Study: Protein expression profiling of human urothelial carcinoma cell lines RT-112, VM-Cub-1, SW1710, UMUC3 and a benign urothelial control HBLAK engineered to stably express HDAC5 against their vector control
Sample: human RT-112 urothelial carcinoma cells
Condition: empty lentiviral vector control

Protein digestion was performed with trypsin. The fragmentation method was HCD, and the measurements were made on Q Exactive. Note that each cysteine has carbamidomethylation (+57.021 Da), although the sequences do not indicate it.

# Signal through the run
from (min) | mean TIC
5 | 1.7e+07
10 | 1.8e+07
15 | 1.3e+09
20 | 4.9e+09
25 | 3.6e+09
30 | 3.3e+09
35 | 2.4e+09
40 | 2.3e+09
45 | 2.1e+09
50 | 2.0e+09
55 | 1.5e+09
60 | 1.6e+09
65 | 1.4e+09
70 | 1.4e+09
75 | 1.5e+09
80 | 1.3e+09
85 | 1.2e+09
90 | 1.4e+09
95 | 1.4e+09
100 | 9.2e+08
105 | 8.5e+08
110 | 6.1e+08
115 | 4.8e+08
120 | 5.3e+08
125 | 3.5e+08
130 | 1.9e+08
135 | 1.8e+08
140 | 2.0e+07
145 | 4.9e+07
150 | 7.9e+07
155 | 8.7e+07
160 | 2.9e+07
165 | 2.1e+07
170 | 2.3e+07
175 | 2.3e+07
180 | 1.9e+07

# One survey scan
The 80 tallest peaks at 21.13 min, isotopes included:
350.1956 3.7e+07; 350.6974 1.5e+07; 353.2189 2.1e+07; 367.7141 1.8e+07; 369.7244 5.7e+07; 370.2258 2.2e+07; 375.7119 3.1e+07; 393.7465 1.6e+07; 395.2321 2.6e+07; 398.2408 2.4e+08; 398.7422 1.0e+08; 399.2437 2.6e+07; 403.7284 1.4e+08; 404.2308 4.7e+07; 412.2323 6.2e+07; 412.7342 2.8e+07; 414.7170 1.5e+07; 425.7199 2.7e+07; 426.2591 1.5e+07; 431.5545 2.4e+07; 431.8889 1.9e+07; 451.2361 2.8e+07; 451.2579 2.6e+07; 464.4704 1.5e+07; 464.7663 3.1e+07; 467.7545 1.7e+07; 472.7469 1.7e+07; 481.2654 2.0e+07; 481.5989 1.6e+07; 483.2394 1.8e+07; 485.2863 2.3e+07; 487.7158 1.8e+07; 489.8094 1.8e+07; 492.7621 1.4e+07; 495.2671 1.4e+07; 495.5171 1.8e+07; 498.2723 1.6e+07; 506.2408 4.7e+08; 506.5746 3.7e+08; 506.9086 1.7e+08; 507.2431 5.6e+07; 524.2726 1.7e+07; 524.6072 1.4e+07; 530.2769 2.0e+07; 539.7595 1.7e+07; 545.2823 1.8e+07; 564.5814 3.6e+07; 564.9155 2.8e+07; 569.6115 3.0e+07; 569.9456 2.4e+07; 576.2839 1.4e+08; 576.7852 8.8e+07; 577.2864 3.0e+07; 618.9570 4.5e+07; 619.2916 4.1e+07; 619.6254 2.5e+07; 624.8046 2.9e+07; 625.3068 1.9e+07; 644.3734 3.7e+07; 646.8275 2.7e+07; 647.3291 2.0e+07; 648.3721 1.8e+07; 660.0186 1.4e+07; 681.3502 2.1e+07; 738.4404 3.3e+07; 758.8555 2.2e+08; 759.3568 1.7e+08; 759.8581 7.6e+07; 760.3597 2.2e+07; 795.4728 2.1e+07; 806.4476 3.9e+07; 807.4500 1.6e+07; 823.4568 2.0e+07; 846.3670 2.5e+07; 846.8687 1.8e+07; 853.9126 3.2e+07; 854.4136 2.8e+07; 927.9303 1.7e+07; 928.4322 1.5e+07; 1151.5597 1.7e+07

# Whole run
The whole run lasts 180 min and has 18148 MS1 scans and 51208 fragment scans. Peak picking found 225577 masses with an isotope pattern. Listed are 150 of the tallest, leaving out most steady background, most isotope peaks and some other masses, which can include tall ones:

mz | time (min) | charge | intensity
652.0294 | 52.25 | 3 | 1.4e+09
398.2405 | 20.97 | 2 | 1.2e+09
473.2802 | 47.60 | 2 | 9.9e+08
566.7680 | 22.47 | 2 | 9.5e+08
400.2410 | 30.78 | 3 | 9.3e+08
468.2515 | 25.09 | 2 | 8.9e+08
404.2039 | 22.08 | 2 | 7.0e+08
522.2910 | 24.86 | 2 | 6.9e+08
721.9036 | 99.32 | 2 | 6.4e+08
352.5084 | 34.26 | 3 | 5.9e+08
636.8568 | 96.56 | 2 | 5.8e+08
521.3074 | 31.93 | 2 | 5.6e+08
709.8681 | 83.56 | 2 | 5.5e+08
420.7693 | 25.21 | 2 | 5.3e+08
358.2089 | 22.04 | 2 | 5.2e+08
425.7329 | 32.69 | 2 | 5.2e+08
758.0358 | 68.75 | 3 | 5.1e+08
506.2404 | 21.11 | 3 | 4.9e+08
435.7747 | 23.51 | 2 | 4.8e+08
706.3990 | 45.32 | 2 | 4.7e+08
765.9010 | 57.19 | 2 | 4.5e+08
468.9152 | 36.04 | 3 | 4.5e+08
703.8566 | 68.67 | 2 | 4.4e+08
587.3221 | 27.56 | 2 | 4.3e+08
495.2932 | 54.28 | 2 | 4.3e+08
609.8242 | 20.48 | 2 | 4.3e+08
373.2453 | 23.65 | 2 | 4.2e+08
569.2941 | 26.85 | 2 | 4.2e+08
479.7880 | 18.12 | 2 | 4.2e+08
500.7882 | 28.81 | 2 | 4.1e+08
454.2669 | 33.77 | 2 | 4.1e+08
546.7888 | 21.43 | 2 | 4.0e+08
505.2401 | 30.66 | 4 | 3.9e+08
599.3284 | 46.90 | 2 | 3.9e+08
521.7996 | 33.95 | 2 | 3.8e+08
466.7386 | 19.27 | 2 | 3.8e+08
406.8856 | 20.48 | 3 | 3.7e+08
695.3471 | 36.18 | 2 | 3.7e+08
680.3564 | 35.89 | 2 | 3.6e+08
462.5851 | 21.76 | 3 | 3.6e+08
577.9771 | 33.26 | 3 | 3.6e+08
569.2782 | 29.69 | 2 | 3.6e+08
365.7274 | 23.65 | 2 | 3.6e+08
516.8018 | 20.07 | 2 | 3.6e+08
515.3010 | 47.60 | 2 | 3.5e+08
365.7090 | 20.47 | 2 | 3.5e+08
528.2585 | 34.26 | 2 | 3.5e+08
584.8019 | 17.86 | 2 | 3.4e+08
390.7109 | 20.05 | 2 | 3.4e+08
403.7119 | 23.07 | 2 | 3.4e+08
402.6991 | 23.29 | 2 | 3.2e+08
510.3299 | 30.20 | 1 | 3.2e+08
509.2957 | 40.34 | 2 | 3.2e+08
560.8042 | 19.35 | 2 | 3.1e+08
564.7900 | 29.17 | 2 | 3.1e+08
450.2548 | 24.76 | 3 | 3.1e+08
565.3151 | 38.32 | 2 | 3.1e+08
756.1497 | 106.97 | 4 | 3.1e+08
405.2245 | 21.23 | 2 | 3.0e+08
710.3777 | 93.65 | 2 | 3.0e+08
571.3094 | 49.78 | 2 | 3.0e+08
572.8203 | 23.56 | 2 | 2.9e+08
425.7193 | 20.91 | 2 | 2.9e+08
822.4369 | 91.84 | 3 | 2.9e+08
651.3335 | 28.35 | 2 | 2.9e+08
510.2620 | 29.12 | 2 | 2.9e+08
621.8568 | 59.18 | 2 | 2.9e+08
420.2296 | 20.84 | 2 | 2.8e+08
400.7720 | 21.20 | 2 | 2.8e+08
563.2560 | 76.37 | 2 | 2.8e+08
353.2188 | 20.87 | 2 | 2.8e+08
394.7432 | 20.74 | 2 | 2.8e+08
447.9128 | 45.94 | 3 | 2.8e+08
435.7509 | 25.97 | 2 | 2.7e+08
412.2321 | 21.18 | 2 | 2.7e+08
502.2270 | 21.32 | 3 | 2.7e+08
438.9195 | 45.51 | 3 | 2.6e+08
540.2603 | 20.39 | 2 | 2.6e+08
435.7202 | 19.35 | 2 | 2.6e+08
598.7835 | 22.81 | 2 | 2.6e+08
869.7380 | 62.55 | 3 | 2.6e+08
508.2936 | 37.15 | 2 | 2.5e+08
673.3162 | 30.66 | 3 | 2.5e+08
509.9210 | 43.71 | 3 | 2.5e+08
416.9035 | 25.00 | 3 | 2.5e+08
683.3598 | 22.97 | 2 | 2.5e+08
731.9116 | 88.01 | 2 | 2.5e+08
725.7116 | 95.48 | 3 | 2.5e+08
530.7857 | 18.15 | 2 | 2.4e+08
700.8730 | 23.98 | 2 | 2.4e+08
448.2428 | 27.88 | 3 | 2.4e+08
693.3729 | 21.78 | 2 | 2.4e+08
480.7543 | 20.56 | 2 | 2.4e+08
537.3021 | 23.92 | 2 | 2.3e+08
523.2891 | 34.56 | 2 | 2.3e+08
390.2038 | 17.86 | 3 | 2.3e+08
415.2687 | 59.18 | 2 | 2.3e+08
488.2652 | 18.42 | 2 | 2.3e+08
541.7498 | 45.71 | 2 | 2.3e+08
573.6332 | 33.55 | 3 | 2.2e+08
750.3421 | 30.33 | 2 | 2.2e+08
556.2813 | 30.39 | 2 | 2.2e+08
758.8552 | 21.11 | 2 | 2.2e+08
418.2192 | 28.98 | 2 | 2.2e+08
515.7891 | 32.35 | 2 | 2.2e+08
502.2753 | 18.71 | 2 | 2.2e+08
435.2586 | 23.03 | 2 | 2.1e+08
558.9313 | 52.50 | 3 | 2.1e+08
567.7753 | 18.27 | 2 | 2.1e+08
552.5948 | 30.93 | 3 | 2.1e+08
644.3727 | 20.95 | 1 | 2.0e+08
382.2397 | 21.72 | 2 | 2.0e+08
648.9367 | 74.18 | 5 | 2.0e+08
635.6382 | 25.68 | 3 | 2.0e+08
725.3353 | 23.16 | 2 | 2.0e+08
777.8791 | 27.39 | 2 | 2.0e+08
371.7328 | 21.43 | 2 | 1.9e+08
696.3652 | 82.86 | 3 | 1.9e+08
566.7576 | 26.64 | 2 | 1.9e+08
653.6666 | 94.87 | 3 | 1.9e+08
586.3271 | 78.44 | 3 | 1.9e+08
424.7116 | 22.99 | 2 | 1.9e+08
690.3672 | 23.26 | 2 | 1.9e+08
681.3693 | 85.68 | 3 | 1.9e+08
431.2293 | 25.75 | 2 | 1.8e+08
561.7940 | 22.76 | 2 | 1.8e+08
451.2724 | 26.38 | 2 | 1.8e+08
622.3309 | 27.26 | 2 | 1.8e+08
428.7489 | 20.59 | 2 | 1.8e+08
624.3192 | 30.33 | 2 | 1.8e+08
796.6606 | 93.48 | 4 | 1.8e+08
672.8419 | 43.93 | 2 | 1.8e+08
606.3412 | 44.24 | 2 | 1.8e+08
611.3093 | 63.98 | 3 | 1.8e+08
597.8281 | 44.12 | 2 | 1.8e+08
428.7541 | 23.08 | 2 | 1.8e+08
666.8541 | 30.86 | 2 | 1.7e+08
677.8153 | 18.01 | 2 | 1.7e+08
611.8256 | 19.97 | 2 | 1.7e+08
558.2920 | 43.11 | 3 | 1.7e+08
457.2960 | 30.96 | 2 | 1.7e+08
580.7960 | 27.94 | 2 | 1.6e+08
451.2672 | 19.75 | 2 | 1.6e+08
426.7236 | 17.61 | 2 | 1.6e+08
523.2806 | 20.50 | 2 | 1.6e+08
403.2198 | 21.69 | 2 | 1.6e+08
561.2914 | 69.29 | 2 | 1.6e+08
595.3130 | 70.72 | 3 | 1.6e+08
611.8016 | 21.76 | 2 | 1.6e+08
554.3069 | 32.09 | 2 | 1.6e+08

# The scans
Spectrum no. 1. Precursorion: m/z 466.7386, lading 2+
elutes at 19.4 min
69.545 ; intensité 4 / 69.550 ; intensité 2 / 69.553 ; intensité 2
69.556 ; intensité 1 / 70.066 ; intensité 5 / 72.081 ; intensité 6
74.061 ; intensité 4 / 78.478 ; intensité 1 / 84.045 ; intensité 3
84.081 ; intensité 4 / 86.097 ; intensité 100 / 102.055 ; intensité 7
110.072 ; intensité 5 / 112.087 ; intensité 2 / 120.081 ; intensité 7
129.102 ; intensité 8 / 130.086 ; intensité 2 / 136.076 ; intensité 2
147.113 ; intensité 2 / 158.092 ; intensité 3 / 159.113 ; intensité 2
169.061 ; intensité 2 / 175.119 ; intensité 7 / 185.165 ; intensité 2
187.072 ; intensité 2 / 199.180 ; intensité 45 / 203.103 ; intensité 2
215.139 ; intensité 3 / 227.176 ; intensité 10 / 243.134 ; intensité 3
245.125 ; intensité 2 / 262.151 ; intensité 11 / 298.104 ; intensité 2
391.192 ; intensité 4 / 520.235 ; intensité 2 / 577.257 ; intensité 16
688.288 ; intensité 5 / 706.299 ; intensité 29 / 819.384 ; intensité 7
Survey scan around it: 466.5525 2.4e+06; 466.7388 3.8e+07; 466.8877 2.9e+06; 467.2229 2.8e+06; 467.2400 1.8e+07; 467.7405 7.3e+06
Call: LLEGEESR
Confidence: very strong
From: Vimentin (VIM, P08670) (or a close relative)
Annotated peaks:
imm(E-H2O): 84.045
imm(L/I): 86.097
imm(E): 102.055
imm(R-NH3): 112.087
y1-NH3: 158.092
internal EG-H2O: 169.061
y1: 175.119
internal EG: 187.072
a2: 199.180
internal LE-CO: 215.139
b2: 227.176
internal LE: 243.134
y2-NH3: 245.125
y2: 262.151
y3: 391.192
y4: 520.235
y5: 577.257
y6-H2O: 688.288
y6: 706.299
y7: 819.384

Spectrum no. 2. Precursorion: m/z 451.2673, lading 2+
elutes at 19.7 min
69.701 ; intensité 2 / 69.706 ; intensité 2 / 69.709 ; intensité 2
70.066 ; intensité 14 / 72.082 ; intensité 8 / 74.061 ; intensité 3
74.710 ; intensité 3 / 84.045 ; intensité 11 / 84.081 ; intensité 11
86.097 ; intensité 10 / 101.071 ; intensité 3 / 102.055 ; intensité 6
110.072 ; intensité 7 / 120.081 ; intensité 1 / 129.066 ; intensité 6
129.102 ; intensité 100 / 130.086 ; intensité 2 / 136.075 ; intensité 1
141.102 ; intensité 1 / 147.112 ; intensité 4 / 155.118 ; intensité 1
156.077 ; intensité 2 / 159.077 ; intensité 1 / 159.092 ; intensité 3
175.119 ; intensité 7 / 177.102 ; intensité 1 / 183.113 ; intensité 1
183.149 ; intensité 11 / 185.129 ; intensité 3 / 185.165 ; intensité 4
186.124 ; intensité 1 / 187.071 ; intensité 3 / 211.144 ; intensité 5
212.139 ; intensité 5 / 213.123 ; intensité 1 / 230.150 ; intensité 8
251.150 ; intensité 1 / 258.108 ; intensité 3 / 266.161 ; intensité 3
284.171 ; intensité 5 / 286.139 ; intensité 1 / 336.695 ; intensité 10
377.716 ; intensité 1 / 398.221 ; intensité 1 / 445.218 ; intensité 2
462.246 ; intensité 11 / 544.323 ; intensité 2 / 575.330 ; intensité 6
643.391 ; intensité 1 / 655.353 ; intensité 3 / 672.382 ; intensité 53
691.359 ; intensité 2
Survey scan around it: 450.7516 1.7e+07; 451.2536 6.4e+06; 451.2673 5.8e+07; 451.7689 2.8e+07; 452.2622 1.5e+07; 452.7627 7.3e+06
Call: TKPIWTR
Confidence: strong
From: Heat shock protein HSP 90-alpha (HSP90AA1, P07900) (or a close relative)
Annotated peaks:
imm(P): 70.066
a1: 74.061
imm(K-NH3): 84.081
imm(L/I): 86.097
imm(W): 159.092
y1: 175.119
b2-H2O: 212.139
b2-NH3: 213.123
b2: 230.150
y5++: 336.695
y3-NH3: 445.218
y3: 462.246
y4: 575.330
y5-NH3: 655.353
y5: 672.382

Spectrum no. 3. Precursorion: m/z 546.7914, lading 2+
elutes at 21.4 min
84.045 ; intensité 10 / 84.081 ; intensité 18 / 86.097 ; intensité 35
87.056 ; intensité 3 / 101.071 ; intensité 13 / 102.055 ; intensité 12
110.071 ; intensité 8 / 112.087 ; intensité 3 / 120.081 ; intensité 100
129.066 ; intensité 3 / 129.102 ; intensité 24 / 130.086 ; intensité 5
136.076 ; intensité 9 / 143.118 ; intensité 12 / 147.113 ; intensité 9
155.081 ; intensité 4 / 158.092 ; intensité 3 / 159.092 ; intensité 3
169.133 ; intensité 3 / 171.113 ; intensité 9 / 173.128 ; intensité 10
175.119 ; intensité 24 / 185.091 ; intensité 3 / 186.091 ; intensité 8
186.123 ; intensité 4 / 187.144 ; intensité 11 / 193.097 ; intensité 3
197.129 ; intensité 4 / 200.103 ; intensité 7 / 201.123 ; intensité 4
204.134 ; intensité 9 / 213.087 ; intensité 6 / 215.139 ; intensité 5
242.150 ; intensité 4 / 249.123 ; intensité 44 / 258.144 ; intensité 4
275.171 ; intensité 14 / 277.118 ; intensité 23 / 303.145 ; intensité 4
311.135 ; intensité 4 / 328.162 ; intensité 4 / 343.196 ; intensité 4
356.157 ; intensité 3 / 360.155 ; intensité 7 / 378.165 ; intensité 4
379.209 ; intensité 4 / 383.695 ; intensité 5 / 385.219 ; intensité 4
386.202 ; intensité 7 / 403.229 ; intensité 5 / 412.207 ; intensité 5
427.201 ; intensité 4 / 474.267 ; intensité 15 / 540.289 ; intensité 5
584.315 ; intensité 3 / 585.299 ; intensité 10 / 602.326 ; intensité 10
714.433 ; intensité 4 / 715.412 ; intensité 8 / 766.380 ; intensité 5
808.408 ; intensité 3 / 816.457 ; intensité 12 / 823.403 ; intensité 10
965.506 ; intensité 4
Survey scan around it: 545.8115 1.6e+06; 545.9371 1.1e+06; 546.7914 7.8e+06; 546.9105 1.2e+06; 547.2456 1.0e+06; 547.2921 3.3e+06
Call: FETLQAQAGK
Confidence: very strong
From: Keratin, type II cytoskeletal 7 (KRT7, P08729) (or a close relative)
Annotated peaks:
imm(E-H2O): 84.045
imm(K-NH3): 84.081
imm(L/I): 86.097
imm(Q): 101.071
imm(E): 102.055
imm(F): 120.081
internal AG: 129.066
y1-H2O: 129.102
y1-NH3: 130.086
y1: 147.113
y2-H2O: 186.123
internal TL-CO: 187.144
internal TL-H2O: 197.129
internal QA: 200.103
y2: 204.134
internal TL: 215.139
internal LQ: 242.150
a2: 249.123
y3-NH3: 258.144
y3: 275.171
b2: 277.118
internal QAQ: 328.162
internal TLQ: 343.196
b3-H2O: 360.155
b3: 378.165
y4-H2O: 385.219
y4-NH3: 386.202
y4: 403.229
y5: 474.267
y6-NH3: 585.299
y6: 602.326
y7: 715.412
y8: 816.457

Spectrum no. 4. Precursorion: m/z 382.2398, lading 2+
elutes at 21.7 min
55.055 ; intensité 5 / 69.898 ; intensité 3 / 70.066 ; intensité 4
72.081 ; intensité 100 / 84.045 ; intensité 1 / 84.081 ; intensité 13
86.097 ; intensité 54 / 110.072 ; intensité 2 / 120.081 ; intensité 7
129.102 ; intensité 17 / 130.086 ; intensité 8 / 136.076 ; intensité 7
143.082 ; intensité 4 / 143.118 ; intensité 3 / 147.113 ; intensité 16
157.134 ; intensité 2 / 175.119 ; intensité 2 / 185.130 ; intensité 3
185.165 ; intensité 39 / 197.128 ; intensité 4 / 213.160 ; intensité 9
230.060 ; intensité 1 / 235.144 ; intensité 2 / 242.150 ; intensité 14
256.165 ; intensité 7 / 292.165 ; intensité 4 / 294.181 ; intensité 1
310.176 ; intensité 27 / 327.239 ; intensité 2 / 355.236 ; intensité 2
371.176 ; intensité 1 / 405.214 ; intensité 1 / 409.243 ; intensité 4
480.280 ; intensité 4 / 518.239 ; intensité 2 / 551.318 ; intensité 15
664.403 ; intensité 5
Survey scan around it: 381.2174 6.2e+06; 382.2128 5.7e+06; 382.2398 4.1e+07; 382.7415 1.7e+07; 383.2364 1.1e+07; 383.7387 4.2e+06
Call: VLAAVYK
Confidence: very strong
From: Fructose-bisphosphate aldolase A (ALDOA, P04075) (or a close relative)
Annotated peaks:
imm(V): 72.081
imm(K-NH3): 84.081
imm(L/I): 86.097
y1-H2O: 129.102
y1-NH3: 130.086
imm(Y): 136.076
internal AA: 143.082
y1: 147.113
internal LA-CO: 157.134
internal LA: 185.130
a2: 185.165
b2: 213.160
internal AAV: 242.150
internal LAA: 256.165
y2-H2O: 292.165
y2: 310.176
a4: 327.239
b4: 355.236
internal AAVY: 405.214
y3: 409.243
y4: 480.280
y5: 551.318
y6: 664.403

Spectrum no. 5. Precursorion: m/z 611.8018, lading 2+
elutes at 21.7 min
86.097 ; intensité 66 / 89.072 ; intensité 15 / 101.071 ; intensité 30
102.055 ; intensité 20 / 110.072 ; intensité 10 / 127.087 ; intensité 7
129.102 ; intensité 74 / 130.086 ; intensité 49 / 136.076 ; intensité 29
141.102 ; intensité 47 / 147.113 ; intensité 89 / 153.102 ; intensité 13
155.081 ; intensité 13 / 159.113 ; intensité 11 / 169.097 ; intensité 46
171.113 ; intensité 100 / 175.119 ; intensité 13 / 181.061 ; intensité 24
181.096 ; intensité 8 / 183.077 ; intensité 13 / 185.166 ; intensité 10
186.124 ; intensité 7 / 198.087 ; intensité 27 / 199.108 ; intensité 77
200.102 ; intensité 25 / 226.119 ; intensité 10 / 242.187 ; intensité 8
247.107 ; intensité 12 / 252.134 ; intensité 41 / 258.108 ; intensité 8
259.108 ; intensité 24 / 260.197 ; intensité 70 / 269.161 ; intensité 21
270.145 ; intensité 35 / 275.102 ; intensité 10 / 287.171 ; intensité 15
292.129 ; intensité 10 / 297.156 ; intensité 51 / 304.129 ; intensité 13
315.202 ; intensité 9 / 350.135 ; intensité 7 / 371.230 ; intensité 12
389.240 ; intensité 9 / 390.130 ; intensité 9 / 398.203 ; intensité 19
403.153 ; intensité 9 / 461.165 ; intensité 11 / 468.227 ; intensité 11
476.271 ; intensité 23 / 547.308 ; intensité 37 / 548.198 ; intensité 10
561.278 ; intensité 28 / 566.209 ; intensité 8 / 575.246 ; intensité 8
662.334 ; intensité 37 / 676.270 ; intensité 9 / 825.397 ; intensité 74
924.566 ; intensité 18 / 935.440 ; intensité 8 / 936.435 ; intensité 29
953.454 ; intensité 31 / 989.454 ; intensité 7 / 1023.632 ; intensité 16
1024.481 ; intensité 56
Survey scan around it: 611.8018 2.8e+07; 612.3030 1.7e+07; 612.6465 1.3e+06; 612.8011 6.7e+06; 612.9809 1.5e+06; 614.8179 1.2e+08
Call: TPAQYDASELK
Confidence: very strong
From: Annexin A2 (ANXA2, P07355) (or a close relative)
Annotated peaks:
imm(L/I): 86.097
imm(Q): 101.071
imm(E): 102.055
y1-H2O: 129.102
y1-NH3: 130.086
imm(Y): 136.076
internal PA-CO: 141.102
y1: 147.113
internal PA: 169.097
a2: 171.113
b2-H2O: 181.096
b2: 199.108
internal AQ: 200.102
y2-H2O: 242.187
b3-H2O: 252.134
y2: 260.197
b3: 270.145
internal QY: 292.129
internal PAQ: 297.156
internal YDA: 350.135
y3-H2O: 371.230
y3: 389.240
b4: 398.203
y8-H2O++: 468.227
y4: 476.271
y5: 547.308
internal PAQYD: 575.246
y6: 662.334
y7: 825.397
y8-H2O: 935.440
y8-NH3: 936.435
y8: 953.454

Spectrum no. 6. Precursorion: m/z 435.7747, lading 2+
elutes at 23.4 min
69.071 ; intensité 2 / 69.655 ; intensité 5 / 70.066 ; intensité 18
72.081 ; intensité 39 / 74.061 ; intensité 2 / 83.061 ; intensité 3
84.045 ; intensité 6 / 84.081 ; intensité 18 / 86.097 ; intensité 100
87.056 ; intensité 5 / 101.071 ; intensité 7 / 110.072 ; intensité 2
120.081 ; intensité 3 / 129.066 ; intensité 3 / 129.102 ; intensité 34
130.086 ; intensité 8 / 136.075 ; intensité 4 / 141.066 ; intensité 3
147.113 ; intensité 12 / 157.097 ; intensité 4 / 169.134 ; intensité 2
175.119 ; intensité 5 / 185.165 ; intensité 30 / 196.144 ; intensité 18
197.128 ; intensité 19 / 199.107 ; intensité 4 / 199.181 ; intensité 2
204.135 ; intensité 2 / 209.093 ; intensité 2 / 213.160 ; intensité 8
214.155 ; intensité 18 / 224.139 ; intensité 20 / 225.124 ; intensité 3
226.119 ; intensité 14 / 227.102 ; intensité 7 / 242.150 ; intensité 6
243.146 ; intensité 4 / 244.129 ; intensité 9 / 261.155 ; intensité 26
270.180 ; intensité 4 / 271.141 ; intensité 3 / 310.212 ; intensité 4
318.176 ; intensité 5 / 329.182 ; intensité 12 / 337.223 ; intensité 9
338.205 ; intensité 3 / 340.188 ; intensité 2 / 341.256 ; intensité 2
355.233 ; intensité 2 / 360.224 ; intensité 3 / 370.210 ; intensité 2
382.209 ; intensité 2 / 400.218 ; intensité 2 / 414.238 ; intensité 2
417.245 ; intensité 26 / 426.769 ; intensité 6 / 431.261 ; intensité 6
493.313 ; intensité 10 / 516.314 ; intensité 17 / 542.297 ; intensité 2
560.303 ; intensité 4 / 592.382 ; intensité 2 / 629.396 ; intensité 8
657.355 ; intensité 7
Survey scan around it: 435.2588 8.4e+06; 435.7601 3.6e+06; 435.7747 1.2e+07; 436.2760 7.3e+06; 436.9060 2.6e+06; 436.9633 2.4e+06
Call: QLIVGVNK
Confidence: very strong
From: Elongation factor 1-alpha 1 (EEF1A1, P68104) (or a close relative)
Annotated peaks:
imm(V): 72.081
imm(Q-NH3): 84.045
imm(K-NH3): 84.081
imm(L/I): 86.097
imm(N): 87.056
a1: 101.071
y1-H2O: 129.102
y1-NH3: 130.086
y1: 147.113
internal VG: 157.097
internal IV-CO: 185.165
internal IV: 213.160
a2: 214.155
b2-H2O: 224.139
b2-NH3: 225.124
b2: 242.150
y2-H2O: 243.146
y2-NH3: 244.129
y2: 261.155
internal IVG: 270.180
internal GVN: 271.141
b3-H2O: 337.223
b3-NH3: 338.205
b3: 355.233
y3: 360.224
internal VGVN: 370.210
y4-NH3: 400.218
y4: 417.245
precursor-H2O++: 426.769
b5-H2O: 493.313
y5: 516.314
b6-H2O: 592.382
y6: 629.396

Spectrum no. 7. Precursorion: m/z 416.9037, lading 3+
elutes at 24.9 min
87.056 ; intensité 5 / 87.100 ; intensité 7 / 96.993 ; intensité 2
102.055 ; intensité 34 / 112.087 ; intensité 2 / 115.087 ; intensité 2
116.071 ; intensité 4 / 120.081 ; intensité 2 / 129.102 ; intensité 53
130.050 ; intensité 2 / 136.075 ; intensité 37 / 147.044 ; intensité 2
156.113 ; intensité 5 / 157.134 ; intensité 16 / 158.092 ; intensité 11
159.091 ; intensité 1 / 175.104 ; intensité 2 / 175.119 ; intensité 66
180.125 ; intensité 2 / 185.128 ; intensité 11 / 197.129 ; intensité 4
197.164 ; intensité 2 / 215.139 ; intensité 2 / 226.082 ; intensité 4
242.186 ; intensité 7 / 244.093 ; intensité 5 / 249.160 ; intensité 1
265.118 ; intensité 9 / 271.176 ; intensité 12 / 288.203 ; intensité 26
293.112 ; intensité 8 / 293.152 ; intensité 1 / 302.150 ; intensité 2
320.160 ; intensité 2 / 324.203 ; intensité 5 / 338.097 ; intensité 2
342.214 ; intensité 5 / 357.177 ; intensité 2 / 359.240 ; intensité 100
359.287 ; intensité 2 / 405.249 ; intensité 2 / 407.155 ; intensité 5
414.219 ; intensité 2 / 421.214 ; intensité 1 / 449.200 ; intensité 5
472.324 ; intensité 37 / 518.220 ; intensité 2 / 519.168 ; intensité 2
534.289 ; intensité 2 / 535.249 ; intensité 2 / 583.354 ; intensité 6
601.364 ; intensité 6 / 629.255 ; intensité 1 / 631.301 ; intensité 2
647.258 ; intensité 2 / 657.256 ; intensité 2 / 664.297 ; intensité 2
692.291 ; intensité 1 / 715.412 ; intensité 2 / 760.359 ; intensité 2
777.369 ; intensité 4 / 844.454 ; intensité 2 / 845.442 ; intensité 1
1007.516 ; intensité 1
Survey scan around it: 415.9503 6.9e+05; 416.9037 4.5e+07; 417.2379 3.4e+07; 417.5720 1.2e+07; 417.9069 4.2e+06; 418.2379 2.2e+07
Call: LKYENELALR
Confidence: very strong
From: Keratin, type I cytoskeletal 13 (KRT13, P13646) (or a close relative), a common contaminant
Annotated peaks:
imm(N): 87.056
imm(E): 102.055
imm(R-NH3): 112.087
imm(Y): 136.075
internal LA-CO: 157.134
y1-NH3: 158.092
y1: 175.119
y3++: 180.125
internal LA: 185.128
internal EN-H2O: 226.082
b2: 242.186
internal EN: 244.093
internal YE-CO: 265.118
y2-NH3: 271.176
y2: 288.203
internal YE: 293.112
y3-NH3: 342.214
internal NEL: 357.177
y3: 359.240
b3: 405.249
internal YEN: 407.155
y7-NH3++: 414.219
y4: 472.324
b4: 534.289
internal KYEN: 535.249
y5-H2O: 583.354
y5: 601.364
b5-NH3: 631.301
y6: 715.412
b6: 777.369
y7: 844.454
y8: 1007.516

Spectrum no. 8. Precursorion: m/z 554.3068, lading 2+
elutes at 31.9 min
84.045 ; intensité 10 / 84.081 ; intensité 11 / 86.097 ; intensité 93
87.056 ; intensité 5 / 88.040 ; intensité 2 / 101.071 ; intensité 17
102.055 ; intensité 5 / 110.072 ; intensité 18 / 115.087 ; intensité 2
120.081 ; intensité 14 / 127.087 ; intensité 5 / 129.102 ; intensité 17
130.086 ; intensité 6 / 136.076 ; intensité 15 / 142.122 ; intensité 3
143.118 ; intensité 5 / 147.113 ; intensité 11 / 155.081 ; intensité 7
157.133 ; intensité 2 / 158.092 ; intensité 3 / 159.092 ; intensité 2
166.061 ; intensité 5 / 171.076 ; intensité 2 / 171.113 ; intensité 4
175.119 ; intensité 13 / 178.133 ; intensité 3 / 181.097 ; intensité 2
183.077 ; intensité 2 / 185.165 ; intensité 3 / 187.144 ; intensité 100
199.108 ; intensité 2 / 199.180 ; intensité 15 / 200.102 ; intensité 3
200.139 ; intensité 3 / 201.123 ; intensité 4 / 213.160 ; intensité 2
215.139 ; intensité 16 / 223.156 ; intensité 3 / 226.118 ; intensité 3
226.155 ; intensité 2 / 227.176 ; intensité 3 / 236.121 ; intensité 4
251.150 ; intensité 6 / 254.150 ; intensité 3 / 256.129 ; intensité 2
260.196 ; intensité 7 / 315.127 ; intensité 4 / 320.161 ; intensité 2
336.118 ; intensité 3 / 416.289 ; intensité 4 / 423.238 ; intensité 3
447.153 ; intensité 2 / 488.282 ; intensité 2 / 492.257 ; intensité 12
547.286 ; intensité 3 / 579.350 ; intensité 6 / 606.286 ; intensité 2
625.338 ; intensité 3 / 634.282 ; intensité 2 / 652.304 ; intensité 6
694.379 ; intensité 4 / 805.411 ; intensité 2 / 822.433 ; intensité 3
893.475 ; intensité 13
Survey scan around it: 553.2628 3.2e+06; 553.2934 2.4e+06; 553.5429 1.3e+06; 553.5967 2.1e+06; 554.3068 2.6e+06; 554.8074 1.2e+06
Call: TIAQDYGVLK
Confidence: very strong
From: Peroxiredoxin-1 (PRDX1, Q06830)
Annotated peaks:
imm(Q-NH3): 84.045
imm(K-NH3): 84.081
imm(L/I): 86.097
imm(D): 88.040
imm(Q): 101.071
y1-H2O: 129.102
y1-NH3: 130.086
imm(Y): 136.076
y1: 147.113
internal VL-CO: 185.165
a2: 187.144
internal AQ: 200.102
internal VL: 213.160
b2: 215.139
y2: 260.196
internal YGV: 320.161
internal DYG: 336.118
y4: 416.289
y5: 579.350
y6: 694.379
y7-NH3: 805.411
y7: 822.433
y8: 893.475

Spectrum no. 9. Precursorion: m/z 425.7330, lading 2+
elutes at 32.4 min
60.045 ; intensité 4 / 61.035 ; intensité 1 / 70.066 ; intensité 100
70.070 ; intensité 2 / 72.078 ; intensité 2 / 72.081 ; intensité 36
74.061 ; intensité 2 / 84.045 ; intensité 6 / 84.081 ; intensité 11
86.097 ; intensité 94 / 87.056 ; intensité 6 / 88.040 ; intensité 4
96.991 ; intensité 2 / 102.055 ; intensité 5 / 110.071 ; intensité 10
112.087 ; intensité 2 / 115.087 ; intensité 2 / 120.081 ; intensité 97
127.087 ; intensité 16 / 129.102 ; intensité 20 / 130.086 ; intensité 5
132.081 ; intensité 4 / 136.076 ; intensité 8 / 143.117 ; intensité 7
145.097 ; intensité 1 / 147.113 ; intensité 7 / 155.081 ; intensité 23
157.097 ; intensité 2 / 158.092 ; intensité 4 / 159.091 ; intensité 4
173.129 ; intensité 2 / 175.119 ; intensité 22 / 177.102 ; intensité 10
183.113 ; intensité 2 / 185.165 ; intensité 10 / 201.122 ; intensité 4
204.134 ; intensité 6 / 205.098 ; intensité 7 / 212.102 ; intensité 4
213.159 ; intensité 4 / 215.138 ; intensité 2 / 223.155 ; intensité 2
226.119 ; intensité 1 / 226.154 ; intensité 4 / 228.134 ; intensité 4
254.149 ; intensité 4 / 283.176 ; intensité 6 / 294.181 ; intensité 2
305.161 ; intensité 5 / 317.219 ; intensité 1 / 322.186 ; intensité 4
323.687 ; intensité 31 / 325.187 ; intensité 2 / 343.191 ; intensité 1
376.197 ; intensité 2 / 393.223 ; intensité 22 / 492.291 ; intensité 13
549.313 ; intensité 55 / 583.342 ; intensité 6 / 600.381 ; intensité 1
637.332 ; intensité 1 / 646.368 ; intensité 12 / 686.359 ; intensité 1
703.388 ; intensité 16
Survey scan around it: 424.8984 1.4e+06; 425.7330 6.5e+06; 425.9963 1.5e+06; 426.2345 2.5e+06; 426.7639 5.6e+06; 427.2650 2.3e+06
Call: FGPGVAFR
Confidence: very strong
From: Keratin, type I cytoskeletal 19 (KRT19, P08727) (or a close relative)
Annotated peaks:
imm(P): 70.066
imm(V): 72.081
imm(R-NH3): 112.087
imm(F): 120.081
internal GP-CO: 127.087
internal GV-CO: 129.102
internal GP: 155.081
internal GV: 157.097
y1-NH3: 158.092
y1: 175.119
a2: 177.102
b2: 205.098
internal GPG: 212.102
internal GVA: 228.134
internal PGV: 254.149
y2-NH3: 305.161
y2: 322.186
y6++: 323.687
internal PGVA: 325.187
y3-NH3: 376.197
y3: 393.223
y4: 492.291
y5: 549.313
y6: 646.368
y7-NH3: 686.359
y7: 703.388

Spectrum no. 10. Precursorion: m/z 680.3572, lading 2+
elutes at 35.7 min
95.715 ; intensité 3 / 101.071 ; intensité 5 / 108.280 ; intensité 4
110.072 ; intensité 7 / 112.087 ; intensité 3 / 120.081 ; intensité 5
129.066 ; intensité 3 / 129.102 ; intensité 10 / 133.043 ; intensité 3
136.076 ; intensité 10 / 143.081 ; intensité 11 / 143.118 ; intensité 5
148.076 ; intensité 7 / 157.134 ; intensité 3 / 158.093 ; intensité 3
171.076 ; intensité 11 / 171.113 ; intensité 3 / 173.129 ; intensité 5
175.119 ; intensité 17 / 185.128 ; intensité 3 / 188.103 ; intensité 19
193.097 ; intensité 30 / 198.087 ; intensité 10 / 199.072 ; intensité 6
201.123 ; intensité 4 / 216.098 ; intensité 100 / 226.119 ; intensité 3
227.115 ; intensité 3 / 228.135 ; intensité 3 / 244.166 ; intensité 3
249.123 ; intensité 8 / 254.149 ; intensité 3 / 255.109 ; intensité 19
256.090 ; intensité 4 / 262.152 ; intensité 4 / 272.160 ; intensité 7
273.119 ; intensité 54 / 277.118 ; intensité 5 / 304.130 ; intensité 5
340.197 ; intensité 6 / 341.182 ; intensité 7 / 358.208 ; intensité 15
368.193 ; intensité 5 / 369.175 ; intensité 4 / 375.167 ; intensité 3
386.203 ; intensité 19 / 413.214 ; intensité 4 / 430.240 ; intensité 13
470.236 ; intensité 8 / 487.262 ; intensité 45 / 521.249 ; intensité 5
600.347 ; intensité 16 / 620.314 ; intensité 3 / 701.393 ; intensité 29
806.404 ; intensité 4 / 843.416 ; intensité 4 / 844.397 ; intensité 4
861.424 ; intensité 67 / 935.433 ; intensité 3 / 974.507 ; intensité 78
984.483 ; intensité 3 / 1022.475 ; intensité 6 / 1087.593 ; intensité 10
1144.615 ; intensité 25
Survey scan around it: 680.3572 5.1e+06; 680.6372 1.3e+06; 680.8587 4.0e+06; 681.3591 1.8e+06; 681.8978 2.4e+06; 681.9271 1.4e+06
Call: NTGIICTIGPASR
Confidence: very strong
From: Pyruvate kinase PKM (PKM, P14618)
Annotated peaks:
imm(R-NH3): 112.087
imm(C(cam)): 133.043
internal GI-CO: 143.118
y1-NH3: 158.093
internal GI: 171.113
y1: 175.119
a2: 188.103
b2-H2O: 198.087
b2-NH3: 199.072
b2: 216.098
internal GPA: 226.119
internal TGI-H2O: 254.149
b3-H2O: 255.109
b3-NH3: 256.090
y2: 262.152
internal TGI: 272.160
b3: 273.119
a4: 358.208
b4-H2O: 368.193
b4-NH3: 369.175
internal ICT: 375.167
b4: 386.203
y4-NH3: 413.214
y4: 430.240
y5-NH3: 470.236
y5: 487.262
y6: 600.347
y7: 701.393
y8-H2O: 843.416
y8-NH3: 844.397
y8: 861.424
y9: 974.507
y10: 1087.593
y11: 1144.615

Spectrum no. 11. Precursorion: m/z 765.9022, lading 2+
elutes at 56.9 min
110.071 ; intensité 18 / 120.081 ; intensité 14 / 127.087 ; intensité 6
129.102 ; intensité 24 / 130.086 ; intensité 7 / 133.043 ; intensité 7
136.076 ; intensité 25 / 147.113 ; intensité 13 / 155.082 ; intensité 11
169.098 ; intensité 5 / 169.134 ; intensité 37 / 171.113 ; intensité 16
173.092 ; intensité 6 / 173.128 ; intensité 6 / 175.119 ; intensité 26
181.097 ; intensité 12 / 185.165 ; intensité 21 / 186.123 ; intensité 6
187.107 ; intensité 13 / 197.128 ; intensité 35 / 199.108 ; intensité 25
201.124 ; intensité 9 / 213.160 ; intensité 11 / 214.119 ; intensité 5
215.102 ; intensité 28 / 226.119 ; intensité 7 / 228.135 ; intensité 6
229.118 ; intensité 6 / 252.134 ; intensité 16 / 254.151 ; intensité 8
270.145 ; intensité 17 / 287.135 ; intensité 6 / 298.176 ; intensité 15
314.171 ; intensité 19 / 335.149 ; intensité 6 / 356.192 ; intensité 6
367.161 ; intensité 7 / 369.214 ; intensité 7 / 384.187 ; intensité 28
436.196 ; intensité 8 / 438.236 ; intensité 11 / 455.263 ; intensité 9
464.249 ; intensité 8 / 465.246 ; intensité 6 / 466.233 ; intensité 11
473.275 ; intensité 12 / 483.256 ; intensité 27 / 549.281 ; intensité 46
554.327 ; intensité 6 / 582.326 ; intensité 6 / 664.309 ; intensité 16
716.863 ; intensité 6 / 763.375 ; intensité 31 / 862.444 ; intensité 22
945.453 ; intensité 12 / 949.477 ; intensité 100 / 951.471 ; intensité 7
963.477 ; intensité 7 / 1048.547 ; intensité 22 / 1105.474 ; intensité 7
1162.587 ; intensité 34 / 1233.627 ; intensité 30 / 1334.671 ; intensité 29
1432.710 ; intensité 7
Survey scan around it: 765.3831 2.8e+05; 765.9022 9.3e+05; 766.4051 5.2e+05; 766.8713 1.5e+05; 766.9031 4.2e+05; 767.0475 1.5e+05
Call: VPTANVSVVDLTCR
Confidence: very strong
From: Glyceraldehyde-3-phosphate dehydrogenase (GAPDH, P04406)
Annotated peaks:
imm(C(cam)): 133.043
internal TA-H2O: 155.082
internal VS-H2O: 169.098
a2: 169.134
internal PT-CO: 171.113
internal TA: 173.092
y1: 175.119
internal PT-H2O: 181.097
internal NV-CO: 186.123
internal VS: 187.107
b2: 197.128
internal PT: 199.108
internal DL-CO: 201.124
internal NV: 214.119
internal VD: 215.102
internal DL: 229.118
internal PTA-H2O: 252.134
internal PTA: 270.145
internal TAN: 287.135
b3: 298.176
internal VVD: 314.171
y2: 335.149
b4: 369.214
internal PTAN: 384.187
y3: 436.196
a5: 455.263
b5-H2O: 465.246
b5-NH3: 466.233
b5: 483.256
y4: 549.281
a6: 554.327
b6: 582.326
y5: 664.309
y6: 763.375
y7: 862.444
y8: 949.477
y9: 1048.547
y10: 1162.587
y11: 1233.627
y12: 1334.671

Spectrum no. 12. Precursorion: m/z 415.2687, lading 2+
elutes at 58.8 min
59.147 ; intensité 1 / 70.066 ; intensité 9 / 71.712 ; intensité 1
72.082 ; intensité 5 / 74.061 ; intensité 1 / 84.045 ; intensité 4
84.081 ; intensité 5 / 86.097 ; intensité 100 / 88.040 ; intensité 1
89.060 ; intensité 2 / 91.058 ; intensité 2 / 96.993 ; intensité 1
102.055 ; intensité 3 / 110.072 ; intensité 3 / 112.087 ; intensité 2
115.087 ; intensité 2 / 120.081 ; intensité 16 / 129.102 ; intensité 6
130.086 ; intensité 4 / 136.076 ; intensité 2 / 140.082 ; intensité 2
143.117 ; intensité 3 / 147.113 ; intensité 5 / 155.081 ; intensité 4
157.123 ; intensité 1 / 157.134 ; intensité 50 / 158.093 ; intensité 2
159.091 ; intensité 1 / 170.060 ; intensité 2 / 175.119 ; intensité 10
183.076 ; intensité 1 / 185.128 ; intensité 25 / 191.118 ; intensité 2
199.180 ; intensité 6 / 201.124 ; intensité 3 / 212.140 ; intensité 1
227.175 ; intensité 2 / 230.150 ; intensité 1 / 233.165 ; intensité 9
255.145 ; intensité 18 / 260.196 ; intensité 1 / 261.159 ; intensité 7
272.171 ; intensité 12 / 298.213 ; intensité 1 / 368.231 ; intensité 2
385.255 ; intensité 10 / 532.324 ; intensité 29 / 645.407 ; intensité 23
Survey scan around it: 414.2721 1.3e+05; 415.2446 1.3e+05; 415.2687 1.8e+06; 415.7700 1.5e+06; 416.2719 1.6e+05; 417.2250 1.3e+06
Call: ALLFIPR
Confidence: strong
From: Heat shock protein HSP 90-beta (HSP90AB1, P08238) (or a close relative)
Annotated peaks:
imm(P): 70.066
imm(L/I): 86.097
imm(R-NH3): 112.087
imm(F): 120.081
a2: 157.134
y1-NH3: 158.093
y1: 175.119
b2: 185.128
internal LL-CO: 199.180
internal LL: 227.175
internal LF-CO: 233.165
y2-NH3: 255.145
internal LF: 261.159
y2: 272.171
b3: 298.213
y3-NH3: 368.231
y3: 385.255
y4: 532.324
y5: 645.407

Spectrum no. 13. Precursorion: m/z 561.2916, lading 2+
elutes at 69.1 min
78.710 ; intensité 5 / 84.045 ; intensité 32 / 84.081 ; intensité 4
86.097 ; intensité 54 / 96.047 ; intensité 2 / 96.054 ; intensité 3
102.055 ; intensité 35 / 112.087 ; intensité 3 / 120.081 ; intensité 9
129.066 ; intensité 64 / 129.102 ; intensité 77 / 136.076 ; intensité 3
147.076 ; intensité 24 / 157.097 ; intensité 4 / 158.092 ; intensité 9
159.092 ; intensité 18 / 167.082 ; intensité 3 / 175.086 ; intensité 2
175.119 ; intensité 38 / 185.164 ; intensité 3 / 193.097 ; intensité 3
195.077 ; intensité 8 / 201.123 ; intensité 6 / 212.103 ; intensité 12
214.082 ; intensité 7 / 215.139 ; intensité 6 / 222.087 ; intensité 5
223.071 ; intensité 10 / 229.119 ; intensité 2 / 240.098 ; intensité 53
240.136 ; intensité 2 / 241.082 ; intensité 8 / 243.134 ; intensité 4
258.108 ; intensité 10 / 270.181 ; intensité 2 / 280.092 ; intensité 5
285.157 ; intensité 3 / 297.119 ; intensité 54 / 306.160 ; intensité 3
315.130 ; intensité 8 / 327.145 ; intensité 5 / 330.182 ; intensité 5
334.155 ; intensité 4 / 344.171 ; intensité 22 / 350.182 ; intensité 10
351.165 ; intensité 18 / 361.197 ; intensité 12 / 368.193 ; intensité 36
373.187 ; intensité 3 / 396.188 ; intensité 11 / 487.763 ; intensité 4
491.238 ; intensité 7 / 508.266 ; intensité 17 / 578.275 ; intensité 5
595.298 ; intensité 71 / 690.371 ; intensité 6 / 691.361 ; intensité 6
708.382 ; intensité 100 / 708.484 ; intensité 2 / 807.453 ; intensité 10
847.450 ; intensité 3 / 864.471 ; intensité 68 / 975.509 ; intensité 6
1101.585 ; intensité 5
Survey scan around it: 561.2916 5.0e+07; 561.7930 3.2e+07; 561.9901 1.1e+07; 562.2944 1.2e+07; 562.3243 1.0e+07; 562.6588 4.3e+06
Call: EQGVLSFWR
Confidence: very strong
From: ADP/ATP translocase 2 (SLC25A5, P05141) (or a close relative)
Annotated peaks:
imm(E-H2O): 84.045
imm(L/I): 86.097
a1: 102.055
imm(R-NH3): 112.087
imm(F): 120.081
internal GV-CO: 129.102
internal GV: 157.097
y1-NH3: 158.092
imm(W): 159.092
y1: 175.119
internal LS: 201.123
b2-H2O: 240.098
b2-NH3: 241.082
b2: 258.108
internal GVL: 270.181
internal QGV: 285.157
b3-H2O: 297.119
internal FW-CO: 306.160
b3: 315.130
internal FW: 334.155
y2-NH3: 344.171
y2: 361.197
b4-H2O: 396.188
y8-H2O++: 487.763
y3-NH3: 491.238
y3: 508.266
y4-NH3: 578.275
y4: 595.298
y5-H2O: 690.371
y5-NH3: 691.361
y5: 708.382
y6: 807.453
y7-NH3: 847.450
y7: 864.471
y8-NH3: 975.509

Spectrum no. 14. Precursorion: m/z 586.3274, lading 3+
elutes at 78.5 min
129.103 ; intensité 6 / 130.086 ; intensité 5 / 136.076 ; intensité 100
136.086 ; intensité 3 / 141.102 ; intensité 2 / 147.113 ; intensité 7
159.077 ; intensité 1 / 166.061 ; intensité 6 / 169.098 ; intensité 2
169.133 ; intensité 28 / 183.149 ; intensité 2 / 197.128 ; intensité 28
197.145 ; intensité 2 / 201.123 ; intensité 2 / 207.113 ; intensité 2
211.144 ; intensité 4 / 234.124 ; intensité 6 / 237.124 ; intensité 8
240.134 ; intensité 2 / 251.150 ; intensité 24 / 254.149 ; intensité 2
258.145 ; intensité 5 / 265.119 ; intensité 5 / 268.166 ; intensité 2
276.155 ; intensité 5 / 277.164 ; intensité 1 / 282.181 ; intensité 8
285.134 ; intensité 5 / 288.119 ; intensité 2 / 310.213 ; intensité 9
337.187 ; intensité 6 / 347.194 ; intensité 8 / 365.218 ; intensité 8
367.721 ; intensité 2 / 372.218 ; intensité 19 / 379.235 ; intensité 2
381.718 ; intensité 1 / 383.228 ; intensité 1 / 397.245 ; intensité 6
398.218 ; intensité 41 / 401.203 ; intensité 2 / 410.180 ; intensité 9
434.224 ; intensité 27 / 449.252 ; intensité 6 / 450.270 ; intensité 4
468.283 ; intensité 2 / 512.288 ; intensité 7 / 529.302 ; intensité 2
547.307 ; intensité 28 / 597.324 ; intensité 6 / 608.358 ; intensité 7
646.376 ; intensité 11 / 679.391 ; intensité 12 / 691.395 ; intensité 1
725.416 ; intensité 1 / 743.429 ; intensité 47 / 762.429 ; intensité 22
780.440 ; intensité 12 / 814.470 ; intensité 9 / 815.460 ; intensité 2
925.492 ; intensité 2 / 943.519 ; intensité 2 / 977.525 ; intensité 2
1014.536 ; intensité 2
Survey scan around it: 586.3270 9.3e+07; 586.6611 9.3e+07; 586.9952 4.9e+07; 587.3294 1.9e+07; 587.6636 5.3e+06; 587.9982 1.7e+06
Call: IHFPLATYAPVISAEK
Confidence: very strong
From: Tubulin alpha-1B chain (TUBA1B, P68363) (or a close relative)
Annotated peaks:
y1-H2O: 129.103
y1-NH3: 130.086
imm(Y): 136.076
internal AP-CO: 141.102
y1: 147.113
internal SA: 159.077
internal AP: 169.098
internal PV-CO: 169.133
internal PL-CO: 183.149
internal PV: 197.128
internal IS: 201.123
internal PL: 211.144
internal TY-CO: 237.124
b2: 251.150
y2-H2O: 258.145
internal TY: 265.119
internal APV: 268.166
y2: 276.155
internal PLA: 282.181
internal HF: 285.134
internal SAE: 288.119
internal PVI: 310.213
y3: 347.194
y7++: 372.218
b7-H2O++: 381.718
internal PLAT: 383.228
internal PVIS: 397.245
b3: 398.218
internal ISAE: 401.203
y4: 434.224
internal PVISA: 468.283
y5-H2O: 529.302
y5: 547.307
internal PVISAE: 597.324
b5: 608.358
y6: 646.376
b6: 679.391
y7-H2O: 725.416
y7: 743.429
b7-H2O: 762.429
b7: 780.440
y8: 814.470
b8-H2O: 925.492
y9: 977.525
b9: 1014.536

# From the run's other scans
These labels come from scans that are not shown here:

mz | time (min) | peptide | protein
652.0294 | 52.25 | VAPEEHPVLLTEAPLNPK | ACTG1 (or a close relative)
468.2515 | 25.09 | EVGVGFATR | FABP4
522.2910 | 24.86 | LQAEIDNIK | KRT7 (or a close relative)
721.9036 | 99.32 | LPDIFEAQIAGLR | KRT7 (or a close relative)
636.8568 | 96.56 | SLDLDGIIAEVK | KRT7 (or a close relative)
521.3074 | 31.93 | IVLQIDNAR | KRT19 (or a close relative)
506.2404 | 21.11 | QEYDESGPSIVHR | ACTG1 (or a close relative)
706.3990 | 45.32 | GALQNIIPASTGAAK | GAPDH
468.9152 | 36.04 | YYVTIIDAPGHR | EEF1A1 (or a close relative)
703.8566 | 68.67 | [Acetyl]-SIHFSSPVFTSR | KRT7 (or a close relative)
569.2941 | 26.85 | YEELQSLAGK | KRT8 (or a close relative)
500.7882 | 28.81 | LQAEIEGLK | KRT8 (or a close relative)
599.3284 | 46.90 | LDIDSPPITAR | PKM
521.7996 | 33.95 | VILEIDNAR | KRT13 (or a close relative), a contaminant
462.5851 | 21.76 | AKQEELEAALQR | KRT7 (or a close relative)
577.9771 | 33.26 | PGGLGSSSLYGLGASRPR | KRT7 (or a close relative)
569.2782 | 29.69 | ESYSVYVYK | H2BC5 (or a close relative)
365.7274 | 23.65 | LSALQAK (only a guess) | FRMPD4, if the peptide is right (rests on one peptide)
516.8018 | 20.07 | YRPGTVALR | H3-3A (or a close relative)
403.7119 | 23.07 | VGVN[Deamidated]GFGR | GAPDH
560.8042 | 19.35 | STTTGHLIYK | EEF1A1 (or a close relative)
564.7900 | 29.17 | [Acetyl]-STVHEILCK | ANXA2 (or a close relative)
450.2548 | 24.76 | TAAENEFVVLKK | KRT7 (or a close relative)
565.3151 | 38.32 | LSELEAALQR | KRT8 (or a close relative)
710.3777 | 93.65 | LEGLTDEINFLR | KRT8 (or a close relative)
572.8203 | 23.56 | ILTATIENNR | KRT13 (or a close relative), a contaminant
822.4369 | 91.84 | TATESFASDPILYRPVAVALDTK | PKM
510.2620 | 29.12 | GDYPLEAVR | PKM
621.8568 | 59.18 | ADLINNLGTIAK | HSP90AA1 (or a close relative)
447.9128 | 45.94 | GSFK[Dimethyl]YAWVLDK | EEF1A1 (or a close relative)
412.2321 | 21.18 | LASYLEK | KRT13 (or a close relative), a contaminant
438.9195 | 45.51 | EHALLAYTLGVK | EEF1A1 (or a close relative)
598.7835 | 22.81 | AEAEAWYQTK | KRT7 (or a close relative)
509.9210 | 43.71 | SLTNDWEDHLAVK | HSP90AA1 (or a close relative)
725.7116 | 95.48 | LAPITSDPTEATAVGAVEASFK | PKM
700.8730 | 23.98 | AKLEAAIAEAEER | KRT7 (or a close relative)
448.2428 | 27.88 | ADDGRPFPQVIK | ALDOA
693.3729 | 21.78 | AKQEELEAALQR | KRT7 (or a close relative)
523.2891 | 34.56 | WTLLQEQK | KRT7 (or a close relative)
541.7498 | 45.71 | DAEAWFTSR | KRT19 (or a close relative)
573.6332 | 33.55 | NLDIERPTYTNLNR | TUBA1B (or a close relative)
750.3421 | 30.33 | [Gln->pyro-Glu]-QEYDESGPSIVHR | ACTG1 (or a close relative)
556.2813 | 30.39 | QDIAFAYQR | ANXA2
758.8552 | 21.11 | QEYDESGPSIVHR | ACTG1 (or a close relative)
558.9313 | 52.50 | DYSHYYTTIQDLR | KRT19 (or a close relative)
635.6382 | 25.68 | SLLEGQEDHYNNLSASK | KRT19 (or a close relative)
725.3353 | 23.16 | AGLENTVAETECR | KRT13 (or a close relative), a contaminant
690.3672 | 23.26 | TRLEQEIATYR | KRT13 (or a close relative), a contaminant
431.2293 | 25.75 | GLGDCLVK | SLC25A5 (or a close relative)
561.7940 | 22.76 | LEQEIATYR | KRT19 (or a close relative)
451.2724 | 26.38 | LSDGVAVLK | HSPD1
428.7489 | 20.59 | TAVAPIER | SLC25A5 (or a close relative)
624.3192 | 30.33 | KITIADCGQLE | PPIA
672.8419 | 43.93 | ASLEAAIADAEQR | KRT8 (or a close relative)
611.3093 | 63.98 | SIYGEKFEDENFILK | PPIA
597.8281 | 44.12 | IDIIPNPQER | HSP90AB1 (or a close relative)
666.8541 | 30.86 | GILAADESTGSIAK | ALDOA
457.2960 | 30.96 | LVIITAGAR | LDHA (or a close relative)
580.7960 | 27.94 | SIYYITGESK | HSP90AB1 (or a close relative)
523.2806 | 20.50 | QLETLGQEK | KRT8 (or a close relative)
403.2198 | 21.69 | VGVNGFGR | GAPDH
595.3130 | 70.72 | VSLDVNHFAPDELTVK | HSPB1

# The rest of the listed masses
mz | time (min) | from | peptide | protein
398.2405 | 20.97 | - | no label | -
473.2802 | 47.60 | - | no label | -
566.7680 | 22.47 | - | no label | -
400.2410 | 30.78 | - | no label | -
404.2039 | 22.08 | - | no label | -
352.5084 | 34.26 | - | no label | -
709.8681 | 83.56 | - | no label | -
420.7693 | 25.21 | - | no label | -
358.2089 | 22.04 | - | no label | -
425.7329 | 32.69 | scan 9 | FGPGVAFR | KRT19 (or a close relative)
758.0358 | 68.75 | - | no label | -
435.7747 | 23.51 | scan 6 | QLIVGVNK | EEF1A1 (or a close relative)
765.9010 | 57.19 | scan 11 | VPTANVSVVDLTCR | GAPDH
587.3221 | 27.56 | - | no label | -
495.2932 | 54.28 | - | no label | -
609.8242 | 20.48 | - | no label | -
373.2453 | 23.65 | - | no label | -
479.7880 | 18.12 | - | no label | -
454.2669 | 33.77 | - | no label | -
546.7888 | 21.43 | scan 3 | FETLQAQAGK | KRT7 (or a close relative)
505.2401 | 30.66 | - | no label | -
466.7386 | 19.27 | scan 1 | LLEGEESR | VIM (or a close relative)
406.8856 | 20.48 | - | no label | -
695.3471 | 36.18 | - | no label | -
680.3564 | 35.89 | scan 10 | NTGIICTIGPASR | PKM
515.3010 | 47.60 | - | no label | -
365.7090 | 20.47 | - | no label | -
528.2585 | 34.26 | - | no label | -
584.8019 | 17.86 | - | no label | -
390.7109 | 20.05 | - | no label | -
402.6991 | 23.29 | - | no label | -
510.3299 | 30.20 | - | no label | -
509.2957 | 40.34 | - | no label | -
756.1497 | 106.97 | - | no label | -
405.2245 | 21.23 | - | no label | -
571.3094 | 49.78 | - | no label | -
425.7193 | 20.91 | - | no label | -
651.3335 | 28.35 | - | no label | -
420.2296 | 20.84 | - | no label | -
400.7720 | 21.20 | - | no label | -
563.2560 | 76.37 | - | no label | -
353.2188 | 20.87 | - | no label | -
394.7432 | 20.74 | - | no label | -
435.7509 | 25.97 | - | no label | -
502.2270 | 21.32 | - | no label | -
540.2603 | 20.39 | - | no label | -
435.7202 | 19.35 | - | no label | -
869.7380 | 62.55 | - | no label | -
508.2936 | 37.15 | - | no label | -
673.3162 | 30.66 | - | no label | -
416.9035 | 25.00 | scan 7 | LKYENELALR | KRT13 (or a close relative), a contaminant
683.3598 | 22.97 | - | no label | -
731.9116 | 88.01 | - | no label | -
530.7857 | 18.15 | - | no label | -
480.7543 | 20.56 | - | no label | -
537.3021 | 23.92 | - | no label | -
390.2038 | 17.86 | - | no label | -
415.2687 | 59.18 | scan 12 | ALLFIPR | HSP90AB1 (or a close relative)
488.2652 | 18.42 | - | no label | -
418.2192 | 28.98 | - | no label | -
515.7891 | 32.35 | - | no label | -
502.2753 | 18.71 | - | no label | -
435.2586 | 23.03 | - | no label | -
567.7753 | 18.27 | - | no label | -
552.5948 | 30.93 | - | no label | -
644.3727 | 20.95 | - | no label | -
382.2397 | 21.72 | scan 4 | VLAAVYK | ALDOA (or a close relative)
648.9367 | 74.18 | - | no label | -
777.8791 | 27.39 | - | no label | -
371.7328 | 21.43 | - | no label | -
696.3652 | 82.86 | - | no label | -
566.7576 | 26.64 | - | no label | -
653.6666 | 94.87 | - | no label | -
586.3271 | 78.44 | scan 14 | IHFPLATYAPVISAEK | TUBA1B (or a close relative)
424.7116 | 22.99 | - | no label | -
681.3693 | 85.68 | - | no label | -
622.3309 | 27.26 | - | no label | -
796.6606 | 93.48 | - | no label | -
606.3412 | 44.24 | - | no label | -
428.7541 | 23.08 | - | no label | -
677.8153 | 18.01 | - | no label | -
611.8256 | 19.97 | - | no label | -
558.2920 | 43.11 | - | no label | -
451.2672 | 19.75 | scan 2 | TKPIWTR | HSP90AA1 (or a close relative)
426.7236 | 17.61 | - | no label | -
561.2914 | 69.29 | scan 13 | EQGVLSFWR | SLC25A5 (or a close relative)
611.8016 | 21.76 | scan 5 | TPAQYDASELK | ANXA2 (or a close relative)
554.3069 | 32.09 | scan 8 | TIAQDYGVLK | PRDX1

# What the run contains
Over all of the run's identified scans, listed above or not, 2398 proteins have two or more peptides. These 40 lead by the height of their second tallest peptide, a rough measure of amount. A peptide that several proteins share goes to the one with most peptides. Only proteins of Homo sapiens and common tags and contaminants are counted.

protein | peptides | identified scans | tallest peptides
Actin, cytoplasmic 2 (ACTG1, P63261) | 36 | 107 | 1.4e+09 1.0e+09 8.6e+08
Elongation factor 1-alpha 1 (EEF1A1, P68104) (or a close relative) | 26 | 60 | 8.0e+08 7.0e+08 5.7e+08
Keratin, type II cytoskeletal 7 (KRT7, P08729) | 41 | 100 | 1.1e+09 6.9e+08 6.4e+08
Keratin, type I cytoskeletal 19 (KRT19, P08727) | 33 | 73 | 5.6e+08 5.2e+08 2.3e+08
Glyceraldehyde-3-phosphate dehydrogenase (GAPDH, P04406) | 22 | 71 | 4.7e+08 4.5e+08 3.4e+08
Histone H2A type 1-D (H2AC7, P20671) (or a close relative) | 5 | 14 | 8.5e+08 4.3e+08 1.2e+08
Keratin, type II cytoskeletal 8 (KRT8, P05787) | 24 | 58 | 4.2e+08 4.1e+08 3.1e+08
Histone H4 (H4C1, P62805) | 8 | 32 | 3.7e+08 3.7e+08 6.2e+07
Pyruvate kinase PKM (PKM, P14618) | 37 | 88 | 3.9e+08 3.6e+08 2.9e+08
Histone H2B type 1-D (H2BC5, P58876) (or a close relative) | 7 | 30 | 1.2e+09 3.6e+08 1.0e+08
Histone H3.3 (H3-3A, P84243) | 4 | 5 | 6.4e+08 3.6e+08 2.3e+07
Heat shock protein HSP 90-alpha (HSP90AA1, P07900) | 51 | 98 | 2.9e+08 2.9e+08 2.5e+08
Keratin, type I cytoskeletal 13 (KRT13, P13646), a common contaminant | 28 | 47 | 3.8e+08 2.9e+08 2.7e+08
Fructose-bisphosphate aldolase A (ALDOA, P04075) | 23 | 42 | 2.6e+08 2.4e+08 2.0e+08
Annexin A2 (ANXA2, P07355) | 27 | 52 | 3.1e+08 2.2e+08 1.6e+08
Tubulin alpha-1B chain (TUBA1B, P68363) (or a close relative) | 25 | 66 | 2.2e+08 1.9e+08 1.2e+08
Heat shock protein HSP 90-beta (HSP90AB1, P08238) | 25 | 44 | 2.3e+08 1.8e+08 1.6e+08
ADP/ATP translocase 2 (SLC25A5, P05141) | 19 | 33 | 1.9e+08 1.8e+08 1.8e+08
Peptidyl-prolyl cis-trans isomerase A (PPIA, P62937) | 11 | 32 | 1.9e+08 1.8e+08 1.8e+08
Heat shock cognate 71 kDa protein (HSPA8, P11142) | 32 | 55 | 1.6e+08 1.6e+08 1.4e+08
Peroxiredoxin-1 (PRDX1, Q06830) | 14 | 19 | 1.6e+08 1.6e+08 1.5e+08
60 kDa heat shock protein, mitochondrial (HSPD1, P10809) | 35 | 79 | 1.8e+08 1.5e+08 1.4e+08
Fatty acid-binding protein, adipocyte (FABP4, P15090) | 14 | 53 | 8.9e+08 1.4e+08 1.4e+08
Alpha-actinin-1 (ACTN1, P12814) | 39 | 57 | 1.6e+08 1.3e+08 8.0e+07
Keratin, type I cytoskeletal 18 (KRT18, P05783) | 18 | 29 | 1.4e+08 1.3e+08 7.7e+07
L-lactate dehydrogenase A chain (LDHA, P00338) | 18 | 32 | 1.7e+08 1.2e+08 7.3e+07
Tubulin beta chain (TUBB, P07437) | 22 | 38 | 1.2e+08 1.1e+08 1.0e+08
Alpha-enolase (ENO1, P06733) | 18 | 33 | 1.3e+08 1.1e+08 5.7e+07
Non-selective voltage-gated ion channel VDAC1 (VDAC1, P21796) | 15 | 27 | 1.2e+08 1.1e+08 7.3e+07
Heterogeneous nuclear ribonucleoproteins C1/C2 (HNRNPC, P07910) | 10 | 27 | 1.1e+08 1.1e+08 6.1e+07
Heterogeneous nuclear ribonucleoproteins A2/B1 (HNRNPA2B1, P22626) | 22 | 39 | 1.5e+08 1.0e+08 1.0e+08
14-3-3 protein zeta/delta (YWHAZ, P63104) | 10 | 19 | 1.2e+08 1.0e+08 5.1e+07
Malate dehydrogenase, mitochondrial (MDH2, P40926) | 15 | 23 | 1.0e+08 9.9e+07 7.4e+07
Nucleolin (NCL, P19338) | 18 | 30 | 1.2e+08 9.6e+07 9.0e+07
Ras-related protein Rab-1A (RAB1A, P62820) | 9 | 14 | 1.0e+08 9.2e+07 4.3e+07
Heterogeneous nuclear ribonucleoprotein K (HNRNPK, P61978) | 20 | 44 | 1.1e+08 9.1e+07 7.0e+07
Heterogeneous nuclear ribonucleoprotein A1 (HNRNPA1, P09651) (or a close relative) | 22 | 36 | 1.0e+08 9.1e+07 8.5e+07
L-lactate dehydrogenase B chain (LDHB, P07195) | 14 | 28 | 1.3e+08 8.8e+07 7.8e+07
Glutathione S-transferase P (GSTP1, P09211) | 13 | 27 | 1.2e+08 8.7e+07 6.1e+07
Cofilin-1 (CFL1, P23528) | 11 | 16 | 9.7e+07 8.7e+07 6.1e+07